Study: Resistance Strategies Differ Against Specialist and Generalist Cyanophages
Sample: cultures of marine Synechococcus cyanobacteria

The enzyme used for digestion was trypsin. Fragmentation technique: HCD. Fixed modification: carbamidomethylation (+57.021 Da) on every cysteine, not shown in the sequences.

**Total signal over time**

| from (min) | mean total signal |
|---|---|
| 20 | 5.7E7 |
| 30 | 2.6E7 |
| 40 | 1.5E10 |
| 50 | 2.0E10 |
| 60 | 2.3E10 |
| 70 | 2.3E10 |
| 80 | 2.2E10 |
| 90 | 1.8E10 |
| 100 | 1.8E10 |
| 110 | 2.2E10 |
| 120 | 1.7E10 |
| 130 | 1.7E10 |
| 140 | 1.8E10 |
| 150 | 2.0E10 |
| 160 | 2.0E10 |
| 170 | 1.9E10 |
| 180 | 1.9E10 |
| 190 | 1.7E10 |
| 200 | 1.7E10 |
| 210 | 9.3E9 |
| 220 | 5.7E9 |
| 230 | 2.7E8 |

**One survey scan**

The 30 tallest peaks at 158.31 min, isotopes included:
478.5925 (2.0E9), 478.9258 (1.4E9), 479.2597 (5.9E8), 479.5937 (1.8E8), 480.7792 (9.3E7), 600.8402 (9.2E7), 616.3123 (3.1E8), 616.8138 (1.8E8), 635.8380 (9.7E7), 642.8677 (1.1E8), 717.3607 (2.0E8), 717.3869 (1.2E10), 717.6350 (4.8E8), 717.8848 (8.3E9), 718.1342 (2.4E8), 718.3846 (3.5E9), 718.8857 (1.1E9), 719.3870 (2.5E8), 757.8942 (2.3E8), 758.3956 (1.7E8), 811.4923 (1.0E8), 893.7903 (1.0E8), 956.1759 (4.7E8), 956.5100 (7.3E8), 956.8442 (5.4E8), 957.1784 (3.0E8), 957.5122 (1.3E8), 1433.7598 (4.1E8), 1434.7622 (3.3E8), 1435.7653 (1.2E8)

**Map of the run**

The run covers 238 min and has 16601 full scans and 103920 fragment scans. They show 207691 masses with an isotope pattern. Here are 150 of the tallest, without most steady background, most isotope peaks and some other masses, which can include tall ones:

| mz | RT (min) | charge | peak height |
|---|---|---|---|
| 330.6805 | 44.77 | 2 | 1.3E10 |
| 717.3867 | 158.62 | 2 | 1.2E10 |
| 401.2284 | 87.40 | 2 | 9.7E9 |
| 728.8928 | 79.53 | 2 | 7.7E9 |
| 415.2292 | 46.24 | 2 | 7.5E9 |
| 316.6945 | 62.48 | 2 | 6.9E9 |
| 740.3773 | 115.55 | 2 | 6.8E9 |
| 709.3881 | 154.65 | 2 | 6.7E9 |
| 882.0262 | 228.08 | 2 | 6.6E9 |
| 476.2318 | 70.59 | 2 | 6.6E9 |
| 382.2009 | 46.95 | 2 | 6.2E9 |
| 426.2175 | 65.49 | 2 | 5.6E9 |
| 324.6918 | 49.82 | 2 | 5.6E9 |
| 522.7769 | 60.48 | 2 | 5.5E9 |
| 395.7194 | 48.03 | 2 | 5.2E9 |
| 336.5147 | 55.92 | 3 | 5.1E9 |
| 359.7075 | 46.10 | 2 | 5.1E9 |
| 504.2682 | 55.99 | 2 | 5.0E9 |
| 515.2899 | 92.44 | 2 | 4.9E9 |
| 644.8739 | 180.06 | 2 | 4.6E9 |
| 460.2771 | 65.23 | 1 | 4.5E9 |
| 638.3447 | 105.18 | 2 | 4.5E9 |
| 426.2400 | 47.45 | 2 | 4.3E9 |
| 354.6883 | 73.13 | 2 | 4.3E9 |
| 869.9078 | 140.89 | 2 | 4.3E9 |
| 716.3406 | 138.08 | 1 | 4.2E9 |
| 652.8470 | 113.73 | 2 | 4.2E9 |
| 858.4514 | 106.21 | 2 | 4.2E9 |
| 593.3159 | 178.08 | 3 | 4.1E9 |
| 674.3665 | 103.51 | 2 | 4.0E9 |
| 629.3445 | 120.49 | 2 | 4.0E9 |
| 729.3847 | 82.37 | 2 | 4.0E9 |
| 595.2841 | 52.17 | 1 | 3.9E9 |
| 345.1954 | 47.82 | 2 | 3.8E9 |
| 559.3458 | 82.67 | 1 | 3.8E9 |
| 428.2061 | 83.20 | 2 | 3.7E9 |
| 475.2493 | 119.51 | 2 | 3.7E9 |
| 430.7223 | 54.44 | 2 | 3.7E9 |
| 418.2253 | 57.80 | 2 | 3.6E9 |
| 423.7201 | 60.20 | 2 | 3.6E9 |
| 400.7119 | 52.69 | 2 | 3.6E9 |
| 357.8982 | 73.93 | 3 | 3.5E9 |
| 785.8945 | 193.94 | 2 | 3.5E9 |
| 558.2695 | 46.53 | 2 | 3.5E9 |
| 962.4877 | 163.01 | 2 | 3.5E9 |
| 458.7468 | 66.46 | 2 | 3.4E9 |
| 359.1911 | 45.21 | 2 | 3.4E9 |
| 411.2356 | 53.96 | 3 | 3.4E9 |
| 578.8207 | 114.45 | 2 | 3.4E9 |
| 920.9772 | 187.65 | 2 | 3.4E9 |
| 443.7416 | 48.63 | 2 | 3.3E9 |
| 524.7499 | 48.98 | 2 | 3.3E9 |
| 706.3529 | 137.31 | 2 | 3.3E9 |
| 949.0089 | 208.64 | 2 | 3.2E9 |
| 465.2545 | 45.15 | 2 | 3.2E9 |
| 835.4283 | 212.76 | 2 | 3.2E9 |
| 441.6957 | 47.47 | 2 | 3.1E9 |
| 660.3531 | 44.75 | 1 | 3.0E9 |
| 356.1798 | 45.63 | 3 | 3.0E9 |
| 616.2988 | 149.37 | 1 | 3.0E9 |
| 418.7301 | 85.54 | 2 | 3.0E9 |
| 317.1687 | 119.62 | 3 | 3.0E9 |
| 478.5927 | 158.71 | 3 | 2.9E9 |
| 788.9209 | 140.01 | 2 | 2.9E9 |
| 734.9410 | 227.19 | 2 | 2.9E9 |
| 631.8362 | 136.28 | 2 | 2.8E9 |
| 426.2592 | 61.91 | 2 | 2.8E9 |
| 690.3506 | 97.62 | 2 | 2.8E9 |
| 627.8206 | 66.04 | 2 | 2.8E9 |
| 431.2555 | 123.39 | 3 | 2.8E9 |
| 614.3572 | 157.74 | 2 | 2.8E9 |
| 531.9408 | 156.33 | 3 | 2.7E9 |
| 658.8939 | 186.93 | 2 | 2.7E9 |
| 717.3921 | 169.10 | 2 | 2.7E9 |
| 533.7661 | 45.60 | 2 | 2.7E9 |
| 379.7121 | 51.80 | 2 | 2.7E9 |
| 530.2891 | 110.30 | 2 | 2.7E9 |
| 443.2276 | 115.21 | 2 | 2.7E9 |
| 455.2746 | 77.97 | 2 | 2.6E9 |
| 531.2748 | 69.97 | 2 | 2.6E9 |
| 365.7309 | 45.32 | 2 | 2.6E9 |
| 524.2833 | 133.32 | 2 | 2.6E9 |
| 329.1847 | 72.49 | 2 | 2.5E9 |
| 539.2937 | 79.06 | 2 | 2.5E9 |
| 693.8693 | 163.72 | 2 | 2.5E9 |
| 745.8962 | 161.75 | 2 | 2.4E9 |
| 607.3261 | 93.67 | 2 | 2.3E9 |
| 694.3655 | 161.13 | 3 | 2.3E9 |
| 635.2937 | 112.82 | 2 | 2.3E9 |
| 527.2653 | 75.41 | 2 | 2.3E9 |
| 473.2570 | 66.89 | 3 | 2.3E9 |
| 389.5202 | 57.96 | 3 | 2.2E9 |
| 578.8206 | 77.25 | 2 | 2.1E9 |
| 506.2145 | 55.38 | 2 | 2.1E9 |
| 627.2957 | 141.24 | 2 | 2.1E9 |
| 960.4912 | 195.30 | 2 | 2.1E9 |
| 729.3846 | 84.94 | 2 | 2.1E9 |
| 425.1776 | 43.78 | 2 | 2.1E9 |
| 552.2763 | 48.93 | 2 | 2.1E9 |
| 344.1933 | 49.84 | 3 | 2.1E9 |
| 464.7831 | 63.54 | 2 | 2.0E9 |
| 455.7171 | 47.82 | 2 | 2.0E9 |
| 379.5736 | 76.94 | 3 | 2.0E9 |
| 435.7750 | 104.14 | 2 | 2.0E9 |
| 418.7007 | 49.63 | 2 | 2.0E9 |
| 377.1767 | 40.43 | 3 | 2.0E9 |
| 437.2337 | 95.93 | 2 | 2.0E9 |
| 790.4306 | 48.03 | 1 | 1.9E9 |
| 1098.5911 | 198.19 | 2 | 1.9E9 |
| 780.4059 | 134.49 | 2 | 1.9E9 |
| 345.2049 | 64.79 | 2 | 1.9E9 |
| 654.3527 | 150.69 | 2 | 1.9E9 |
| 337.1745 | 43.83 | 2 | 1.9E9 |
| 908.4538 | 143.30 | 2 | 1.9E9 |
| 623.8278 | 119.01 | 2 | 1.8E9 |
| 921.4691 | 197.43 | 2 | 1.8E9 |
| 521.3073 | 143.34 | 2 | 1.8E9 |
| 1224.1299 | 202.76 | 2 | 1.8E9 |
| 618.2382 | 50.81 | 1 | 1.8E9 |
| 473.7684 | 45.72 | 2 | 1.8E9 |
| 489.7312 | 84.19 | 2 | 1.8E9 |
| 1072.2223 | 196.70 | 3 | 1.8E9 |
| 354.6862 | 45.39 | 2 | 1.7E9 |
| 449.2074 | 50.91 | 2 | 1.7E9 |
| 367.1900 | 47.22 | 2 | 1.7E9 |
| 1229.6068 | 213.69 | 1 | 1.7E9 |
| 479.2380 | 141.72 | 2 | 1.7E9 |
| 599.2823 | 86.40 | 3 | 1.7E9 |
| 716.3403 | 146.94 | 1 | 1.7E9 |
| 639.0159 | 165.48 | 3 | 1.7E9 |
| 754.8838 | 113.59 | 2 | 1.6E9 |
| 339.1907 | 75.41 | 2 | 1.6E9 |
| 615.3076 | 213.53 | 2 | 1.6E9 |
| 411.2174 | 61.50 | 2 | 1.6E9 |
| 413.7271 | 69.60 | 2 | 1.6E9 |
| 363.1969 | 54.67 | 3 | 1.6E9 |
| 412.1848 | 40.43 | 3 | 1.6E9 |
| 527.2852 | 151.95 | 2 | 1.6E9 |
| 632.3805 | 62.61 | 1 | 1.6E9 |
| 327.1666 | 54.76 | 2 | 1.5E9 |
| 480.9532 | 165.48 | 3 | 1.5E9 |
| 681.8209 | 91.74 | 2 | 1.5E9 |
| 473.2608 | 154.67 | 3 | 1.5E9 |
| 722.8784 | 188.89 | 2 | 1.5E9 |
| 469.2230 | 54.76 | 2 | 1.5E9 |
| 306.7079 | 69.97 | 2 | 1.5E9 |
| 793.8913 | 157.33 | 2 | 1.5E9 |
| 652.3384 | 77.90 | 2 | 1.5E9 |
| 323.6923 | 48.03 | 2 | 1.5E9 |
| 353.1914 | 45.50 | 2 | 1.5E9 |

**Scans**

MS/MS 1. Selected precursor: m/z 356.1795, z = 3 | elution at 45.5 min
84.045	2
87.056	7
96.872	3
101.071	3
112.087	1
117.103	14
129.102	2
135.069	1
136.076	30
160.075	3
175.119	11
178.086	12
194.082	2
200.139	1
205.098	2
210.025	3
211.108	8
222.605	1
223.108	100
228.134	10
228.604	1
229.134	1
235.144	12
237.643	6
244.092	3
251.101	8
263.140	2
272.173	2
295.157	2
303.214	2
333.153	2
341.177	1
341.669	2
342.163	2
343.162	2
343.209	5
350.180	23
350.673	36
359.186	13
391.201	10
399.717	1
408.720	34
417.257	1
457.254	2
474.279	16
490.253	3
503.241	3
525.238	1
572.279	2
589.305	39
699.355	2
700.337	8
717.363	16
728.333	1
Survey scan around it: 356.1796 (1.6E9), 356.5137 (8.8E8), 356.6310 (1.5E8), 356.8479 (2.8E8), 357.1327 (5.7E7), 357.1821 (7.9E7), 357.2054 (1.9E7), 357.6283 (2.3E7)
Explained peaks: 175.119 y1 +R, 303.214 y2 +K, 417.257 y3 +N, 474.279 y4 +G, 237.643 y4^2+, 589.305 y5 +D, 295.157 y5^2+, 717.363 y6 +Q, 359.186 y6^2+, 408.720 y7^2+ +V, 490.253 y8^2+ +Y, 251.101 b2 +SY, 457.254 y4-NH3, 572.279 y5-NH3, 699.355 y6-H2O, 700.337 y6-NH3, 350.673 y6-NH3^2+, 399.717 y7-H2O^2+, 223.108 a2, 350.180 precursor-H2O^3+, 200.139 int. VQ-CO, 228.134 int. VQ, 235.144 int. YV-CO, 244.092 int. QD, 263.140 int. YV, 343.162 int. VQD, 84.045 Q-NH3 immonium, 87.056 N immonium, 101.071 Q immonium, 112.087 R-NH3 immonium, 136.076 Y immonium
Top hit: SYVQDGNKR
Confidence: 90%

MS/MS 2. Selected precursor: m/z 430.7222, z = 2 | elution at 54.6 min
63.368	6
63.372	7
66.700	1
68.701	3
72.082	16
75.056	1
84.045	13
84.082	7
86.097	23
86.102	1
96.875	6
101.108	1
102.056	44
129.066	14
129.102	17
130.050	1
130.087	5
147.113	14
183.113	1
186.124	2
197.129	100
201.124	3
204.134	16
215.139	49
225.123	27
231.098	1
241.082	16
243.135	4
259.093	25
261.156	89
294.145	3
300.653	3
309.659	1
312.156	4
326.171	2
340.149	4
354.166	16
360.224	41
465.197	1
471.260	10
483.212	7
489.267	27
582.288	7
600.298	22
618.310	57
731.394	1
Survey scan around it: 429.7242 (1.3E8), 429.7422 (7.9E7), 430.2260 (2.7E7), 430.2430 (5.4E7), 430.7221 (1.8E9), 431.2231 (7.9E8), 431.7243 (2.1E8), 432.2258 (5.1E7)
Explained peaks: 147.113 y1 +K, 204.134 y2 +G, 261.156 y3 +G, 360.224 y4 +V, 489.267 y5 +E, 618.310 y6 +E, 309.659 y6^2+, 731.394 y7 +I, 243.135 b2 +EI, 129.102 y1-H2O, 130.087 y1-NH3, 186.124 y2-H2O, 471.260 y5-H2O, 300.653 y6-H2O^2+, 225.123 b2-H2O, 354.166 b3-H2O, 483.212 b4-H2O, 102.056 a1, 215.139 a2, 231.098 int. EE-CO, 241.082 int. EE-H2O, 259.093 int. EE, 72.082 V immonium, 84.045 E-H2O immonium, 84.082 K-NH3 immonium, 86.097 L/I immonium, 101.108 K immonium
Top hit: EIEEVGGK
Confidence: 99%

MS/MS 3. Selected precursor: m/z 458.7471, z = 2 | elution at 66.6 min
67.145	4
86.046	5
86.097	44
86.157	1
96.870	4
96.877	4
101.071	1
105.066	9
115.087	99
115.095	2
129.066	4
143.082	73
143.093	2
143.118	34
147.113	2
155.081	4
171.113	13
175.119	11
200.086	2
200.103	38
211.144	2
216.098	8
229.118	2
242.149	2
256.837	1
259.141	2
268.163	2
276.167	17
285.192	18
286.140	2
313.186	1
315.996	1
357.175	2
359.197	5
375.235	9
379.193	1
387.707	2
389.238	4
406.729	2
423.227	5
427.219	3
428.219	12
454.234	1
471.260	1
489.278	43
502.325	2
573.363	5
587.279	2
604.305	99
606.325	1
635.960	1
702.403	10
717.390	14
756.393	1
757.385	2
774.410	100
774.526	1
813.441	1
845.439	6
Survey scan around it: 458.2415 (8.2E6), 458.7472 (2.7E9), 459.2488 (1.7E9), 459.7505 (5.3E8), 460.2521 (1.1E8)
Explained peaks: 175.119 y1 +R, 276.167 y2 +T, 375.235 y3 +V, 489.278 y4 +N, 604.305 y5 +D, 717.390 y6 +L, 359.197 y6^2+, 774.410 y7 +G, 387.707 y7^2+, 423.227 y8^2+ +A, 143.082 b2 +AA, 200.103 b3 +G, 313.186 b4 +L, 259.141 y2-NH3, 587.279 y5-NH3, 756.393 y7-H2O, 757.385 y7-NH3, 379.193 y7-NH3^2+, 115.087 a2, 285.192 a4, 101.071 int. AG-CO, 129.066 int. AG, 143.118 int. GL-CO, 171.113 int. GL, 229.118 int. LD, 242.149 int. AGL, 286.140 int. GLD, 357.175 int. AGLD, 86.097 L/I immonium
Top hit: AAGLDNVTR
Confidence: 99%

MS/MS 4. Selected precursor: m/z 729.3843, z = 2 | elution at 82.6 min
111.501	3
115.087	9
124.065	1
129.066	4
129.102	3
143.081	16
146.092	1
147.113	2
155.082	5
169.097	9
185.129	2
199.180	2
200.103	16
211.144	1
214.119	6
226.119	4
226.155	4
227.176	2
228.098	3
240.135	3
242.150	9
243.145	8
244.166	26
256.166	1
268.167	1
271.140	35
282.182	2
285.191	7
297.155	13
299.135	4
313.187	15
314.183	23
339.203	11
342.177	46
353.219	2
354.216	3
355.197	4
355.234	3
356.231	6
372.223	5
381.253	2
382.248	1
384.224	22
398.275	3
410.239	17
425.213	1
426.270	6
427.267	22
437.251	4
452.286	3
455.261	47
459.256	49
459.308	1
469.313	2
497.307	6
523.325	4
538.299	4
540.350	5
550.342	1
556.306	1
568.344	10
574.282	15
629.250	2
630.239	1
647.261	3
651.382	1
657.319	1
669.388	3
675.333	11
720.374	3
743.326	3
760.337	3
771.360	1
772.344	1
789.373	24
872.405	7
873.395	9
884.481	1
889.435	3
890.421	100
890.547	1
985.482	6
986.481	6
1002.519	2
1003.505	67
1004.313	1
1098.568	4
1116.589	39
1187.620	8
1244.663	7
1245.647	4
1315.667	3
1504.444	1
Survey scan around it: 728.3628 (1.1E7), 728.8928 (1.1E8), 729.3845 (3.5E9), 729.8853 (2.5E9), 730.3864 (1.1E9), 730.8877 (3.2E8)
Explained peaks: 147.113 y1 +K, 244.166 y2 +P, 372.223 y3 +Q, 459.256 y4 +S, 574.282 y5 +N[Deamidated], 675.333 y6 +T, 789.373 y7 +N, 890.421 y8 +T, 1003.505 y9 +I, 1116.589 y10 +L, 1187.620 y11 +A, 143.081 b2 +AA, 214.119 b3 +A, 271.140 b4 +G, 342.177 b5 +A, 455.261 b6 +L, 568.344 b7 +I, 669.388 b8 +T, 884.481 b10 +NT, 129.102 y1-H2O, 226.155 y2-H2O, 354.216 y3-H2O, 355.197 y3-NH3, 657.319 y6-H2O, 771.360 y7-H2O, 772.344 y7-NH3, 872.405 y8-H2O, 873.395 y8-NH3, 986.481 y9-NH3, 437.251 b6-H2O, 651.382 b8-H2O, 115.087 a2, 243.145 a4, 314.183 a5, 427.267 a6, 540.350 a7, 720.374 precursor-H2O^2+, 129.066 int. AG, 185.129 int. AL, 199.180 int. LI-CO, 200.103 int. AAG, 226.119 int. QP, 227.176 int. LI, 242.150 int. GAL, 313.187 int. AGAL, 355.234 int. GALI
Top hit: AAAGALITNTN[Deamidated]SQPK
Confidence: 99%

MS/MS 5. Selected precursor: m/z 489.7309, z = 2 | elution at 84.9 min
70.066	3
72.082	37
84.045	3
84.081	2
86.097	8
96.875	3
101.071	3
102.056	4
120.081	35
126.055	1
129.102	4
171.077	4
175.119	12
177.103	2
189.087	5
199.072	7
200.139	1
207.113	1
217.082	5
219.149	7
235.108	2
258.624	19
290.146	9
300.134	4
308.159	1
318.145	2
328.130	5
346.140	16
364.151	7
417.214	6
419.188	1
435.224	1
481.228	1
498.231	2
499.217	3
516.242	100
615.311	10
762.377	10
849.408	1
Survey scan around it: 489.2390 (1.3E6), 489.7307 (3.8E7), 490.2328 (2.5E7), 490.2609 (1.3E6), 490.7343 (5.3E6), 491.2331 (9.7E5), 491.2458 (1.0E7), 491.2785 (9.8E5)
Explained peaks: 175.119 y1 +R, 290.146 y2 +D, 419.188 y3 +E, 516.242 y4 +P, 258.624 y4^2+, 615.311 y5 +V, 308.159 y5^2+, 762.377 y6 +F, 849.408 y7 +S, 217.082 b2 +ES, 364.151 b3 +F, 498.231 y4-H2O, 499.217 y4-NH3, 199.072 b2-H2O, 346.140 b3-H2O, 102.056 a1, 189.087 a2, 207.113 int. SF-CO, 235.108 int. SF, 70.066 P immonium, 72.082 V immonium, 84.045 E-H2O immonium, 120.081 F immonium
Top hit: ESFVPEDR
Confidence: 99%

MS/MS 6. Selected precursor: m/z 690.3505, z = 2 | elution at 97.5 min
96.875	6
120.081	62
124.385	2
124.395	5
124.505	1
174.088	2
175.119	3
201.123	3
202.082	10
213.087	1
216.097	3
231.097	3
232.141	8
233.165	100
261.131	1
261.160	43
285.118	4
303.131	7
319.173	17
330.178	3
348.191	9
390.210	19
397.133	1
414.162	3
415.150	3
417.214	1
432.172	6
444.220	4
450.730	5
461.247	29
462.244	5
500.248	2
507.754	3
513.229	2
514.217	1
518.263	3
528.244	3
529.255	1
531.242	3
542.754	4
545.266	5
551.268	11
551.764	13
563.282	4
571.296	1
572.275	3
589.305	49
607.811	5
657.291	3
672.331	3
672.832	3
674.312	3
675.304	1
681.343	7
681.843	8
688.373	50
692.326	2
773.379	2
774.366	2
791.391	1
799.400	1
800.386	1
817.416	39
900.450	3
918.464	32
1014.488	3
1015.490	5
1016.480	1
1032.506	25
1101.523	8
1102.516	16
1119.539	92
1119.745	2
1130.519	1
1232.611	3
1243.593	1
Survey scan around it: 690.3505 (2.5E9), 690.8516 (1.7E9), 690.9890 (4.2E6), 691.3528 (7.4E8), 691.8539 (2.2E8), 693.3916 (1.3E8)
Explained peaks: 175.119 y1 +R, 232.141 y2 +G, 319.173 y3 +S, 390.210 y4 +A, 461.247 y5 +A, 589.305 y6 +Q, 688.373 y7 +V, 817.416 y8 +E, 918.464 y9 +T, 1032.506 y10 +N, 1119.539 y11 +S, 261.160 b2 +FL, 348.191 b3 +S, 563.282 b5 +NT, 692.326 b6 +E, 791.391 b7 +V, 571.296 y6-H2O, 572.275 y6-NH3, 799.400 y8-H2O, 800.386 y8-NH3, 900.450 y9-H2O, 450.730 y9-H2O^2+, 1014.488 y10-H2O, 1015.490 y10-NH3, 507.754 y10-H2O^2+, 1101.523 y11-H2O, 1102.516 y11-NH3, 551.268 y11-H2O^2+, 551.764 y11-NH3^2+, 607.811 y12-H2O^2+, 330.178 b3-H2O, 444.220 b4-H2O, 545.266 b5-H2O, 674.312 b6-H2O, 675.304 b6-NH3, 773.379 b7-H2O, 774.366 b7-NH3, 233.165 a2, 681.343 precursor-H2O^2+, 174.088 int. SN-CO, 201.123 int. LS, 202.082 int. SN, 213.087 int. TE-H2O, 216.097 int. NT, 231.097 int. TE, 285.118 int. SNT-H2O, 303.131 int. SNT, 432.172 int. SNTE, 120.081 F immonium, 681.843 precursor-H2O^2+ iso1
Top hit: FLSNTEVQAASGR
Confidence: 99%

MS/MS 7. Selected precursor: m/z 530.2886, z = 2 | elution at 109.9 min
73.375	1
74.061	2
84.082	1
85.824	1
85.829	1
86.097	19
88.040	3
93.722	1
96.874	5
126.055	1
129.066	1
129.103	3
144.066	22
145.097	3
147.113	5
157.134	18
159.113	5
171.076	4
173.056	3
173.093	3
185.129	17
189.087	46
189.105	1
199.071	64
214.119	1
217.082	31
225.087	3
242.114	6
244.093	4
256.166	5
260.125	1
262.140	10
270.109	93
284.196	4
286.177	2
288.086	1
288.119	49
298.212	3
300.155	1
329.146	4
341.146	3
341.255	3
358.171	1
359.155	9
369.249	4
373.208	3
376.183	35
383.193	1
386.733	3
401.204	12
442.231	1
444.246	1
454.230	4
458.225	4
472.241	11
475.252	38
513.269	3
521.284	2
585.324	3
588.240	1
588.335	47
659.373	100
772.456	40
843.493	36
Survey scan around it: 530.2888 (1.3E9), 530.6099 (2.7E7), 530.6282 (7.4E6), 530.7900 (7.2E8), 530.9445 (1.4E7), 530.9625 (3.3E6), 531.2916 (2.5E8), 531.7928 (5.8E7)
Explained peaks: 147.113 y1 +K, 262.140 y2 +D, 376.183 y3 +N, 475.252 y4 +V, 588.335 y5 +I, 659.373 y6 +A, 772.456 y7 +L, 386.733 y7^2+, 843.493 y8 +A, 217.082 b2 +DT, 288.119 b3 +A, 401.204 b4 +L, 472.241 b5 +A, 585.324 b6 +I, 129.103 y1-H2O, 358.171 y3-H2O, 359.155 y3-NH3, 458.225 y4-NH3, 199.071 b2-H2O, 270.109 b3-H2O, 383.193 b4-H2O, 454.230 b5-H2O, 88.040 a1, 189.087 a2, 260.125 a3, 373.208 a4, 444.246 a5, 521.284 precursor-H2O^2+, 145.097 int. TA-CO, 157.134 int. AL-CO, 173.093 int. TA, 185.129 int. AL, 214.119 int. VN, 256.166 int. ALA, 284.196 int. AIV, 286.177 int. TAL, 298.212 int. LAI, 329.146 int. VND, 369.249 int. ALAI, 442.231 int. IVND, 74.061 T immonium, 84.082 K-NH3 immonium, 86.097 L/I immonium
Top hit: DTALAIVNDK
Confidence: 99%

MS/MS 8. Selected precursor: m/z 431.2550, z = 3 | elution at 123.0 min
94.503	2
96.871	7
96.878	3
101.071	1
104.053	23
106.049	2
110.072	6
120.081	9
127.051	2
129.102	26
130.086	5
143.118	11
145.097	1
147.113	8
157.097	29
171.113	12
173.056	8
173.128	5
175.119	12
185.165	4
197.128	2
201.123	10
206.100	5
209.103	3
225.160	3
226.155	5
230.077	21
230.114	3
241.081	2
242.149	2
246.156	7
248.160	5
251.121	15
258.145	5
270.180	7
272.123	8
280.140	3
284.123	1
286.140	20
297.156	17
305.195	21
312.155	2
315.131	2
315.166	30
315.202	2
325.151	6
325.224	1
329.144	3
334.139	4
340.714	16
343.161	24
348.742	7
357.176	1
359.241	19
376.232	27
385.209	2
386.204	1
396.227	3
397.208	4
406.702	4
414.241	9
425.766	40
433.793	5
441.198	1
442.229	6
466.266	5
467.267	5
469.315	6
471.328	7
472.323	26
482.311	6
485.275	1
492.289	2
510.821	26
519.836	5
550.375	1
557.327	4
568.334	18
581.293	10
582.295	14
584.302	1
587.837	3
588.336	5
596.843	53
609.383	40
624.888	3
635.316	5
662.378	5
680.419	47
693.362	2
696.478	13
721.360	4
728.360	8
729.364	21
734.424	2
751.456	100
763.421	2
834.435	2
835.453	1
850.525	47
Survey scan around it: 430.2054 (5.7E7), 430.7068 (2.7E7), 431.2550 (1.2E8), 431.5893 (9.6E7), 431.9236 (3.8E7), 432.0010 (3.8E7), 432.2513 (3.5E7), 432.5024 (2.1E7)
Explained peaks: 175.119 y1 +R, 246.156 y2 +A, 359.241 y3 +I, 472.323 y4 +I, 609.383 y5 +H, 305.195 y5^2+, 680.419 y6 +A, 340.714 y6^2+, 751.456 y7 +A, 376.232 y7^2+, 850.525 y8 +V, 425.766 y8^2+, 482.311 y9^2+ +L, 510.821 y10^2+ +G, 568.334 y11^2+ +D, 596.843 y12^2+ +G, 157.097 b2 +VG, 272.123 b3 +D, 329.144 b4 +G, 442.229 b5 +L, 734.424 y7-NH3, 587.837 y12-H2O^2+, 129.102 a2, 143.118 int. GL-CO, 171.113 int. GL, 173.056 int. GD, 209.103 int. AH, 230.077 int. GDG, 242.149 int. VAA, 270.180 int. GLV, 280.140 int. AAH, 286.140 int. DGL, 343.161 int. GDGL, 385.209 int. DGLV, 110.072 H immonium, 588.336 y12-H2O^2+ iso1
Top hit: VGDGLVAAHIIAR
Confidence: 99%

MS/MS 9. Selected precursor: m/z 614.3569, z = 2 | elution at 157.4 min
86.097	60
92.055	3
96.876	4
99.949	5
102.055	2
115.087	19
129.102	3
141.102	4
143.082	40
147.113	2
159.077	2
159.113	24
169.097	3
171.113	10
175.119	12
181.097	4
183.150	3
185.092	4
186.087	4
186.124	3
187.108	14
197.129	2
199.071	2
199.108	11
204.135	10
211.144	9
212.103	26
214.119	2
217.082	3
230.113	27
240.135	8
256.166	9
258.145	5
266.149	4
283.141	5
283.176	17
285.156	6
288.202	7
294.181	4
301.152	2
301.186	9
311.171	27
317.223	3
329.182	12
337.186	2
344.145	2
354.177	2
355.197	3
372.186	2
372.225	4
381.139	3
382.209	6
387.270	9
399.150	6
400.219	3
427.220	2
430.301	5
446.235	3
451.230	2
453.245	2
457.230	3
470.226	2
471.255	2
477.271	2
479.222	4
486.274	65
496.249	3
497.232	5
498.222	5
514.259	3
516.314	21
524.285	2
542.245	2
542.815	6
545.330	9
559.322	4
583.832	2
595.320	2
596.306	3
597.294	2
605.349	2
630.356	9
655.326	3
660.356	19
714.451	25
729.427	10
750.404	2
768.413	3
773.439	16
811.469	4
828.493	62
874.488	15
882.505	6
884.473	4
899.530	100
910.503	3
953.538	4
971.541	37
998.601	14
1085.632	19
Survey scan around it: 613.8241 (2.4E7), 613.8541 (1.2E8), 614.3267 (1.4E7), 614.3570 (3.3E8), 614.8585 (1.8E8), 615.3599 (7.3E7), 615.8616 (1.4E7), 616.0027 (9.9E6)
Explained peaks: 175.119 y1 +R, 288.202 y2 +L, 387.270 y3 +V, 516.314 y4 +E, 714.451 y6 +VV, 828.493 y7 +N, 899.530 y8 +A, 998.601 y9 +V, 1085.632 y10 +S, 143.082 b2 +AA, 230.113 b3 +S, 329.182 b4 +V, 400.219 b5 +A, 514.259 b6 +N, 811.469 y7-NH3, 882.505 y8-NH3, 212.103 b3-H2O, 311.171 b4-H2O, 382.209 b5-H2O, 496.249 b6-H2O, 497.232 b6-NH3, 595.320 b7-H2O, 596.306 b7-NH3, 115.087 a2, 301.186 a4, 372.225 a5, 605.349 precursor-H2O^2+, 159.077 int. AS, 159.113 int. SV-CO, 169.097 int. SV-H2O, 171.113 int. VA, 186.087 int. AN, 186.124 int. NV-CO, 187.108 int. SV, 214.119 int. NV, 240.135 int. ASV-H2O, 258.145 int. ASV, 285.156 int. VAN, 372.186 int. SVAN, 86.097 L/I immonium, 102.055 E immonium
Top hit: AASVANVVEVLR
Confidence: 99%

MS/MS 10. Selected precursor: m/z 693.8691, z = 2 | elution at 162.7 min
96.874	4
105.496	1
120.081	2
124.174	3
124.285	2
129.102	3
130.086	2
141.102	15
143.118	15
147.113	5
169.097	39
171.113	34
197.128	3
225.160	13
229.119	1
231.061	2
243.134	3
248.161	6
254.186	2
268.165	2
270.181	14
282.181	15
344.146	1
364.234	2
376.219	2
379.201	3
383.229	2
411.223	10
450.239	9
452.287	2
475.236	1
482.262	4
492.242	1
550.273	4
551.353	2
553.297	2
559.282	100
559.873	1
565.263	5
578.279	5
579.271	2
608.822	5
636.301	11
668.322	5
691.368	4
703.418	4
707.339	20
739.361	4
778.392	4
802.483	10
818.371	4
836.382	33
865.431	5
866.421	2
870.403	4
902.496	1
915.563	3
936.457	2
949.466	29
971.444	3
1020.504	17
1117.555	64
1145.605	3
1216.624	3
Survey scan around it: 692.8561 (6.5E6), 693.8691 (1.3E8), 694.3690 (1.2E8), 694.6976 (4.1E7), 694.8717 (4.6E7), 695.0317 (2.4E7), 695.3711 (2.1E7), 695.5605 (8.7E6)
Explained peaks: 147.113 y1 +K, 248.161 y2 +T, 379.201 y3 +M, 450.239 y4 +A, 565.263 y5 +D, 636.301 y6 +A, 707.339 y7 +A, 836.382 y8 +E, 949.466 y9 +I, 475.236 y9^2+, 1020.504 y10 +A, 1117.555 y11 +P, 559.282 y11^2+, 1216.624 y12 +V, 608.822 y12^2+, 171.113 b2 +GL, 270.181 b3 +V, 551.353 b6 +PAI, 129.102 y1-H2O, 130.086 y1-NH3, 818.371 y8-H2O, 550.273 y11-H2O^2+, 143.118 a2, 141.102 int. PA-CO, 169.097 int. PA, 197.128 int. VP, 243.134 int. IE, 268.165 int. VPA, 282.181 int. PAI, 411.223 int. PAIE, 482.262 int. PAIEA, 553.297 int. PAIEAA
Top hit: GLVPAIEAADAMTK
Confidence: 99%
Probably co-isolated: LLHPELVIDDASSLSDTQK (3+), giving 364.234 b3, 376.219 y3, 578.279 y5, 703.418 b6, 778.392 y7, 802.483 b7, 865.431 y8, 915.563 b8

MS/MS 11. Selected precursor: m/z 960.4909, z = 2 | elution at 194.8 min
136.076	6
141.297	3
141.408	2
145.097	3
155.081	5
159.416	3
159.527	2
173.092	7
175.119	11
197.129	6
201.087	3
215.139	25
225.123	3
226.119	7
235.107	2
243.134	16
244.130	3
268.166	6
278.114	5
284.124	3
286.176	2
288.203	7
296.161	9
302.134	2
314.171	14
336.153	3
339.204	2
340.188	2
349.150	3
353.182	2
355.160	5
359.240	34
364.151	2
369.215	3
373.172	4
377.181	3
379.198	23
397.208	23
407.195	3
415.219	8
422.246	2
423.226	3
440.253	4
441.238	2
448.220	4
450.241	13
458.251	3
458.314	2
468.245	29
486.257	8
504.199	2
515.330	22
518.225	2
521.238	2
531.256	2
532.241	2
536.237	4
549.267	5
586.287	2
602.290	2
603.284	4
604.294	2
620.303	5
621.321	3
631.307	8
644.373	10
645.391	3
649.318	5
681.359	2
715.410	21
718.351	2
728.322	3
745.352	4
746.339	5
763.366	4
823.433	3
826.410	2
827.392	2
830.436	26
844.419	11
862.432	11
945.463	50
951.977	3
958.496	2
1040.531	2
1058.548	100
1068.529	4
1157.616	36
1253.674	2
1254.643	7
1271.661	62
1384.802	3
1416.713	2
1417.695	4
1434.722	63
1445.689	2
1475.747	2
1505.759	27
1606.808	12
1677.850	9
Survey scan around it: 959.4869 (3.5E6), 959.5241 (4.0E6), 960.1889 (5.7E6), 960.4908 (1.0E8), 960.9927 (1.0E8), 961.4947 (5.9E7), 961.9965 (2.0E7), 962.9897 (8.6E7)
Explained peaks: 175.119 y1 +R, 288.203 y2 +L, 359.240 y3 +A, 515.330 y5 +GV, 644.373 y6 +E, 715.410 y7 +A, 830.436 y8 +D, 945.463 y9 +D, 1058.548 y10 +L, 1157.616 y11 +V, 1271.661 y12 +N, 1434.722 y13 +Y, 1505.759 y14 +A, 1606.808 y15 +T, 1677.850 y16 +A, 243.134 b2 +EI, 314.171 b3 +A, 415.219 b4 +T, 486.257 b5 +A, 649.318 b6 +Y, 763.366 b7 +N, 862.432 b8 +V, 1040.531 y10-H2O, 1254.643 y12-NH3, 1416.713 y13-H2O, 1417.695 y13-NH3, 225.123 b2-H2O, 296.161 b3-H2O, 397.208 b4-H2O, 468.245 b5-H2O, 631.307 b6-H2O, 745.352 b7-H2O, 746.339 b7-NH3, 844.419 b8-H2O, 958.496 b9-NH3, 215.139 a2, 286.176 a3, 621.321 a6, 951.977 precursor-NH3^2+, 145.097 int. AT-CO, 155.081 int. AT-H2O, 173.092 int. AT, 201.087 int. AE, 226.119 int. ATA-H2O, 235.107 int. AY, 244.130 int. ATA, 278.114 int. YN, 336.153 int. TAY, 349.150 int. AYN, 377.181 int. YNV, 407.195 int. ATAY, 448.220 int. AYNV, 136.076 Y immonium
Top hit: EIATAYNVLDDAEGVALR
Confidence: 99%

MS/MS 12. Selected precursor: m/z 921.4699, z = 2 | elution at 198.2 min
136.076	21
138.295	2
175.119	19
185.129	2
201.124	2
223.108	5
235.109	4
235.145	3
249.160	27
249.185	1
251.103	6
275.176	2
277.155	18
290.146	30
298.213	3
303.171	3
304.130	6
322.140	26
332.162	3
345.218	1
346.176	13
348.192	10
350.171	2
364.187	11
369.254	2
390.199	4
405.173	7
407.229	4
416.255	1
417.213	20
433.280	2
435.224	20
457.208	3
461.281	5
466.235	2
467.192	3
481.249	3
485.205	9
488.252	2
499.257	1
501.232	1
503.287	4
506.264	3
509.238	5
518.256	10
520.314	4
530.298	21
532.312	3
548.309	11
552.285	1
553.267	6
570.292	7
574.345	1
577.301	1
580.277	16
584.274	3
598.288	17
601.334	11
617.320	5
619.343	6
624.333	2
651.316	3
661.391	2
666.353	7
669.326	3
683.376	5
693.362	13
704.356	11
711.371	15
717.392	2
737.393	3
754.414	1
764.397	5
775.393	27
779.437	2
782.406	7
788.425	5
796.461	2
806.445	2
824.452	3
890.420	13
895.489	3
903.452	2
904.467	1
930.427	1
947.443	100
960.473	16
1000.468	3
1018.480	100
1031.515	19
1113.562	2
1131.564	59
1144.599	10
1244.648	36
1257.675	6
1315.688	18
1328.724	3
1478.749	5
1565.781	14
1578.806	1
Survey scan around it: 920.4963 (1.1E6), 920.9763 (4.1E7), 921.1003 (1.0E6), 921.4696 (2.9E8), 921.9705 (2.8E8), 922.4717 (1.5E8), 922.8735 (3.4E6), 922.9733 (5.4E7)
Explained peaks: 175.119 y1 +R, 290.146 y2 +D, 405.173 y3 +D, 518.256 y4 +L, 617.320 y5 +V, 704.356 y6 +S, 775.393 y7 +A, 890.420 y8 +D, 947.443 y9 +G, 1018.480 y10 +A, 1131.564 y11 +L, 1244.648 y12 +L, 1315.688 y13 +A, 1478.749 y14 +Y, 1565.781 y15 +S, 277.155 b2 +YI, 364.187 b3 +S, 598.288 b5 +YA, 711.371 b6 +L, 824.452 b7 +L, 895.489 b8 +A, 501.232 y4-NH3, 1000.468 y10-H2O, 1113.562 y11-H2O, 346.176 b3-H2O, 509.238 b4-H2O, 580.277 b5-H2O, 693.362 b6-H2O, 806.445 b7-H2O, 249.160 a2, 570.292 a5, 683.376 a6, 796.461 a7, 185.129 int. AL, 201.124 int. IS, 223.108 int. SY-CO, 235.109 int. YA, 251.103 int. SY, 298.213 int. ALL, 304.130 int. SYA-H2O, 322.140 int. SYA, 348.192 int. YAL, 435.224 int. ISYA, 136.076 Y immonium
Top hit: YISYALLAGDASVLDDR
Confidence: 99%

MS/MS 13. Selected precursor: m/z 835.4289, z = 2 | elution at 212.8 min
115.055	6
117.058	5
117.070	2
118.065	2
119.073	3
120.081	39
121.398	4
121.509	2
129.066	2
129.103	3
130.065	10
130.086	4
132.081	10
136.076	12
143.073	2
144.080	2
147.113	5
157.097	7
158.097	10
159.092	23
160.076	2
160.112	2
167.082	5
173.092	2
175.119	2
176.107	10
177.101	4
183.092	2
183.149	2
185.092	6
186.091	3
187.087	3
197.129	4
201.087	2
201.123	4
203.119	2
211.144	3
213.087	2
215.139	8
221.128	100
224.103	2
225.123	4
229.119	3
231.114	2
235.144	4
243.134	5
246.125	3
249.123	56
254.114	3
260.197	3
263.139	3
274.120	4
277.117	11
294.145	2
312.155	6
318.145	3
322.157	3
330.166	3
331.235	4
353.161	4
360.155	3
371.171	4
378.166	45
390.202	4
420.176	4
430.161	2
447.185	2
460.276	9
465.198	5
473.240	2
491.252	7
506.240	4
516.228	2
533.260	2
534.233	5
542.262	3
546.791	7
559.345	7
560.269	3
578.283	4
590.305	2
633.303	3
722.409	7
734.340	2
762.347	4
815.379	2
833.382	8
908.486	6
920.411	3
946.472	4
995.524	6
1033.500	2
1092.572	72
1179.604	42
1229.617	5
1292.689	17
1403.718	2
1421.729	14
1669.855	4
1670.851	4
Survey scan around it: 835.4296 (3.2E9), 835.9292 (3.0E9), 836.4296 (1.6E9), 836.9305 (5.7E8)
Explained peaks: 147.113 y1 +K, 260.197 y2 +L, 331.235 y3 +A, 460.276 y4 +E, 559.345 y5 +V, 722.409 y6 +Y, 908.486 y7 +W, 995.524 y8 +S, 1092.572 y9 +P, 546.791 y9^2+, 1179.604 y10 +S, 590.305 y10^2+, 1292.689 y11 +L, 1421.729 y12 +E, 249.123 b2 +TF, 378.166 b3 +E, 491.252 b4 +L, 578.283 b5 +S, 129.103 y1-H2O, 130.086 y1-NH3, 1403.718 y12-H2O, 231.114 b2-H2O, 360.155 b3-H2O, 473.240 b4-H2O, 560.269 b5-H2O, 221.128 a2, 1669.855 precursor, 157.097 int. SP-CO, 167.082 int. SP-H2O, 173.092 int. EA-CO, 185.092 int. SP, 201.087 int. EA, 201.123 int. LS, 215.139 int. EL-CO, 225.123 int. EL-H2O, 229.119 int. VE, 235.144 int. YV-CO, 243.134 int. EL, 246.125 int. SW-CO, 263.139 int. YV, 274.120 int. SW, 277.117 int. FE, 312.155 int. ELS-H2O, 330.166 int. ELS, 353.161 int. PSW-H2O, 371.171 int. PSW, 390.202 int. FEL, 534.233 int. PSWY, 633.303 int. PSWYV, 762.347 int. PSWYVE, 120.081 F immonium, 136.076 Y immonium, 159.092 W immonium, 1670.851 precursor iso1
Top hit: TFELSPSWYVEALK
Confidence: 99%

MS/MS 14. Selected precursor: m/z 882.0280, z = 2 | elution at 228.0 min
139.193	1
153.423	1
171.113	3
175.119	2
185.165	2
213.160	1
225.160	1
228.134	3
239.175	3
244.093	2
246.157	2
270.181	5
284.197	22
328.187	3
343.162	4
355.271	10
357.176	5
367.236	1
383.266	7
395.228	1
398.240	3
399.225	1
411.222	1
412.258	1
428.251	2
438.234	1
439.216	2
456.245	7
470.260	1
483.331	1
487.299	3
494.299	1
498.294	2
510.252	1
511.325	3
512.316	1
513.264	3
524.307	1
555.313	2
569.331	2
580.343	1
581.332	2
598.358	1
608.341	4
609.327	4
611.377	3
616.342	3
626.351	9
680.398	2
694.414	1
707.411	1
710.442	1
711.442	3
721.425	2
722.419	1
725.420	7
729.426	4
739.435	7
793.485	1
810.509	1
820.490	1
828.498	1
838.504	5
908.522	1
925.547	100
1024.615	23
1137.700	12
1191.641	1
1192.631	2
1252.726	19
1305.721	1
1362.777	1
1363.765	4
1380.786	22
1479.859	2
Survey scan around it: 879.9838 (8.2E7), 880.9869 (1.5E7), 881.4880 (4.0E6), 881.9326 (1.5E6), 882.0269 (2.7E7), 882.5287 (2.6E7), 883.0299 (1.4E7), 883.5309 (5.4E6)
Explained peaks: 175.119 y1 +R, 246.157 y2 +A, 487.299 y4 +QI, 616.342 y5 +E, 729.426 y6 +L, 828.498 y7 +V, 925.547 y8 +P, 1024.615 y9 +V, 1137.700 y10 +L, 1252.726 y11 +D, 1380.786 y12 +Q, 1479.859 y13 +V, 171.113 b2 +IG, 284.197 b3 +L, 383.266 b4 +V, 511.325 b5 +Q, 626.351 b6 +D, 739.435 b7 +L, 838.504 b8 +V, 908.522 y8-NH3, 1362.777 y12-H2O, 1363.765 y12-NH3, 494.299 b5-NH3, 608.341 b6-H2O, 609.327 b6-NH3, 721.425 b7-H2O, 820.490 b8-H2O, 355.271 a4, 483.331 a5, 598.358 a6, 711.442 a7, 810.509 a8, 185.165 int. LV-CO, 213.160 int. LV, 228.134 int. VQ, 244.093 int. QD, 270.181 int. GLV, 328.187 int. DLV, 343.162 int. VQD, 357.176 int. QDL, 398.240 int. GLVQ, 456.245 int. LVQD, 470.260 int. VLEQ, 680.398 int. PVLEQI
Top hit: IGLVQDLVPVLEQIAR
Confidence: 99%

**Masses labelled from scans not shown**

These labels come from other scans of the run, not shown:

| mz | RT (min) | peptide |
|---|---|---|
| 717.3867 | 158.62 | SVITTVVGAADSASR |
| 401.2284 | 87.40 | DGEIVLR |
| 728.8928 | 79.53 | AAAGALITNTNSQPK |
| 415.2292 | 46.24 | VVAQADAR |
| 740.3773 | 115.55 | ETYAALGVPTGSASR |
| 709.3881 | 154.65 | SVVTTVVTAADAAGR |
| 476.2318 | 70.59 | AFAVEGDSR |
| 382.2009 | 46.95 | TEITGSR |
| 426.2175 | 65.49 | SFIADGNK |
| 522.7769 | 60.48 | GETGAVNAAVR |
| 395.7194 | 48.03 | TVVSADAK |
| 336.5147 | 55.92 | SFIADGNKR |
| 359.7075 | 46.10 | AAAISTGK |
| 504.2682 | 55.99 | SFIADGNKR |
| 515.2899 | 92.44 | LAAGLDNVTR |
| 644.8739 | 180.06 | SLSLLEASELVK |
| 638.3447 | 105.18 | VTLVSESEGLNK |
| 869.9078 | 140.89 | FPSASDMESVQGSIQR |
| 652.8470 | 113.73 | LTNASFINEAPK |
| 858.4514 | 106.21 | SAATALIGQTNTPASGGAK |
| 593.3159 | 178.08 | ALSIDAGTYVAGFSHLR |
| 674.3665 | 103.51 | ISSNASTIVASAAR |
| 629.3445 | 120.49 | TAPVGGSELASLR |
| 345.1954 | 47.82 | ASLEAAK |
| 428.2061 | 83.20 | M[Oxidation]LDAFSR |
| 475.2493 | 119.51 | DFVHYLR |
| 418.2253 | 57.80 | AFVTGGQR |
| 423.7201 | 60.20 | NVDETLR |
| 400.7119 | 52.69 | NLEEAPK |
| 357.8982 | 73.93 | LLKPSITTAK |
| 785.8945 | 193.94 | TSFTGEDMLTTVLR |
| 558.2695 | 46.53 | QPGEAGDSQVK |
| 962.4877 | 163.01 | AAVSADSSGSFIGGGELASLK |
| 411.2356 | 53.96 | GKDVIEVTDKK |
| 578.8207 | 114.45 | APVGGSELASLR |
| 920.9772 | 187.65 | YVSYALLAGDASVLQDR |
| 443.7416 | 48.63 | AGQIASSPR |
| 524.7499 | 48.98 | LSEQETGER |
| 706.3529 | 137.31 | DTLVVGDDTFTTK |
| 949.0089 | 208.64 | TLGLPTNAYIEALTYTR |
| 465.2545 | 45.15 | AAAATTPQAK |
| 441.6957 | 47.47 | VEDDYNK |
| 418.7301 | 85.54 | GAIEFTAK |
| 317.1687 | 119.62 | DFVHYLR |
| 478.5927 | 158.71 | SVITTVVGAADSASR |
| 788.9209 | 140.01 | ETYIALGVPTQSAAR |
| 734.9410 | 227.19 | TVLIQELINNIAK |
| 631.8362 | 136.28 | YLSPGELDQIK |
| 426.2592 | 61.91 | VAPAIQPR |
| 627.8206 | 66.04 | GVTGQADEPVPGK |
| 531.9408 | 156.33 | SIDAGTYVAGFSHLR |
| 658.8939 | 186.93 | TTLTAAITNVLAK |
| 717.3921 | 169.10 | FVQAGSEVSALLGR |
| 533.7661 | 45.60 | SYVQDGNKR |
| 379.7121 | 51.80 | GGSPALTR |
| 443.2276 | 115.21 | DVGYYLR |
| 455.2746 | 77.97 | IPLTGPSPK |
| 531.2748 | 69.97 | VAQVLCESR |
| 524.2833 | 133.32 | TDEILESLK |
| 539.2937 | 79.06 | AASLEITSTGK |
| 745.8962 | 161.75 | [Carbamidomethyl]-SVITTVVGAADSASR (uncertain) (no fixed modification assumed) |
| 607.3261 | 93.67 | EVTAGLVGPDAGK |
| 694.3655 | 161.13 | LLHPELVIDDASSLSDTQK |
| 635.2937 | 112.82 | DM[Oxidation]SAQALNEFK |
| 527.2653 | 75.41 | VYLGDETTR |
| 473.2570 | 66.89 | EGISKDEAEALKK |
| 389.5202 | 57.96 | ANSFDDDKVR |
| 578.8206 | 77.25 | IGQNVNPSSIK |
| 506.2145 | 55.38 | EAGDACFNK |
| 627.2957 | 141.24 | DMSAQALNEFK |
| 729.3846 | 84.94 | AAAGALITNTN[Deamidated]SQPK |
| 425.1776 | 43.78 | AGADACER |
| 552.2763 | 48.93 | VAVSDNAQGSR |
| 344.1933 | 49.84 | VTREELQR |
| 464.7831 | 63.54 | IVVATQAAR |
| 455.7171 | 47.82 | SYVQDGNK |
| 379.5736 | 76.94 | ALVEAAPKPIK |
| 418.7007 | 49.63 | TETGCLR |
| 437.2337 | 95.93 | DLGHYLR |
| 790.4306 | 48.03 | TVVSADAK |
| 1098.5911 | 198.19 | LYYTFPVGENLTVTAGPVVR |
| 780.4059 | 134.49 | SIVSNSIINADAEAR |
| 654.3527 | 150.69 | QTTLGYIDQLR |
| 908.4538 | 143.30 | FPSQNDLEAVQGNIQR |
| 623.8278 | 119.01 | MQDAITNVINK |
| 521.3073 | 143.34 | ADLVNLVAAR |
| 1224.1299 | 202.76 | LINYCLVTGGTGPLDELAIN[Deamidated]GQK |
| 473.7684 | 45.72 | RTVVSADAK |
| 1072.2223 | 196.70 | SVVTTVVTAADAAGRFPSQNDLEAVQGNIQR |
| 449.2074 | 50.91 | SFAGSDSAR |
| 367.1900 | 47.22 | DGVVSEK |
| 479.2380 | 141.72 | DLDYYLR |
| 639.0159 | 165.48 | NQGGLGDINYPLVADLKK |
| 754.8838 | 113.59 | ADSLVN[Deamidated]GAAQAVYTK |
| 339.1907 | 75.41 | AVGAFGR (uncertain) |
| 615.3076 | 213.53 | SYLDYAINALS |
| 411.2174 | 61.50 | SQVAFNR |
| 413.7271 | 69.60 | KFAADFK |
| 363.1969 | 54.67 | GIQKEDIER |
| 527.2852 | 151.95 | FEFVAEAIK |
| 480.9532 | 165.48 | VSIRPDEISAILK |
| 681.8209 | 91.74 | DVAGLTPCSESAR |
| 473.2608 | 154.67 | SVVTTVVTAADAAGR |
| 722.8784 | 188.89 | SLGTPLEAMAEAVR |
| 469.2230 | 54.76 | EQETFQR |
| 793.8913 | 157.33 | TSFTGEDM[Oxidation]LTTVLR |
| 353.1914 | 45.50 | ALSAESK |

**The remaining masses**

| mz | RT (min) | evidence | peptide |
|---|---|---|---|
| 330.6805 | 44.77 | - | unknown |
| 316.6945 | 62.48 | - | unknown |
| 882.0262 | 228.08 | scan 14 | IGLVQDLVPVLEQIAR |
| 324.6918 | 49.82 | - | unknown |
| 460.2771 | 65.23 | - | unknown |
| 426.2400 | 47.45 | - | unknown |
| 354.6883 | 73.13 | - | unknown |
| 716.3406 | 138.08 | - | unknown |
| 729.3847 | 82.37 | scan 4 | AAAGALITNTN[Deamidated]SQPK |
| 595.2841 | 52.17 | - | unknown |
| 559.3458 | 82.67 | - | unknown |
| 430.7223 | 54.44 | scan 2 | EIEEVGGK |
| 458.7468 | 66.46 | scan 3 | AAGLDNVTR |
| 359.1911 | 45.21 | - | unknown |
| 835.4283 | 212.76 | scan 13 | TFELSPSWYVEALK |
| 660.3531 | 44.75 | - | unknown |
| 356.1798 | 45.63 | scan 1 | SYVQDGNKR |
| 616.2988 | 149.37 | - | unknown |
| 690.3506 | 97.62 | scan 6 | FLSNTEVQAASGR |
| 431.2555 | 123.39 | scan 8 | VGDGLVAAHIIAR |
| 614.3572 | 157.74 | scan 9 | AASVANVVEVLR |
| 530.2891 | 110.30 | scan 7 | DTALAIVNDK |
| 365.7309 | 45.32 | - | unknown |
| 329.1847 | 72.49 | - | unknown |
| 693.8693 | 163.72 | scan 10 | GLVPAIEAADAMTK |
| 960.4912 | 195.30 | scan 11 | EIATAYNVLDDAEGVALR |
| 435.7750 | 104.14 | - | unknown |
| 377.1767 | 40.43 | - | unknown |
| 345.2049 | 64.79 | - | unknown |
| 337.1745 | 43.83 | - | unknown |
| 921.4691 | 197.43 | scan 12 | YISYALLAGDASVLDDR |
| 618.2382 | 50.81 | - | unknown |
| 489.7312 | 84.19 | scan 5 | ESFVPEDR |
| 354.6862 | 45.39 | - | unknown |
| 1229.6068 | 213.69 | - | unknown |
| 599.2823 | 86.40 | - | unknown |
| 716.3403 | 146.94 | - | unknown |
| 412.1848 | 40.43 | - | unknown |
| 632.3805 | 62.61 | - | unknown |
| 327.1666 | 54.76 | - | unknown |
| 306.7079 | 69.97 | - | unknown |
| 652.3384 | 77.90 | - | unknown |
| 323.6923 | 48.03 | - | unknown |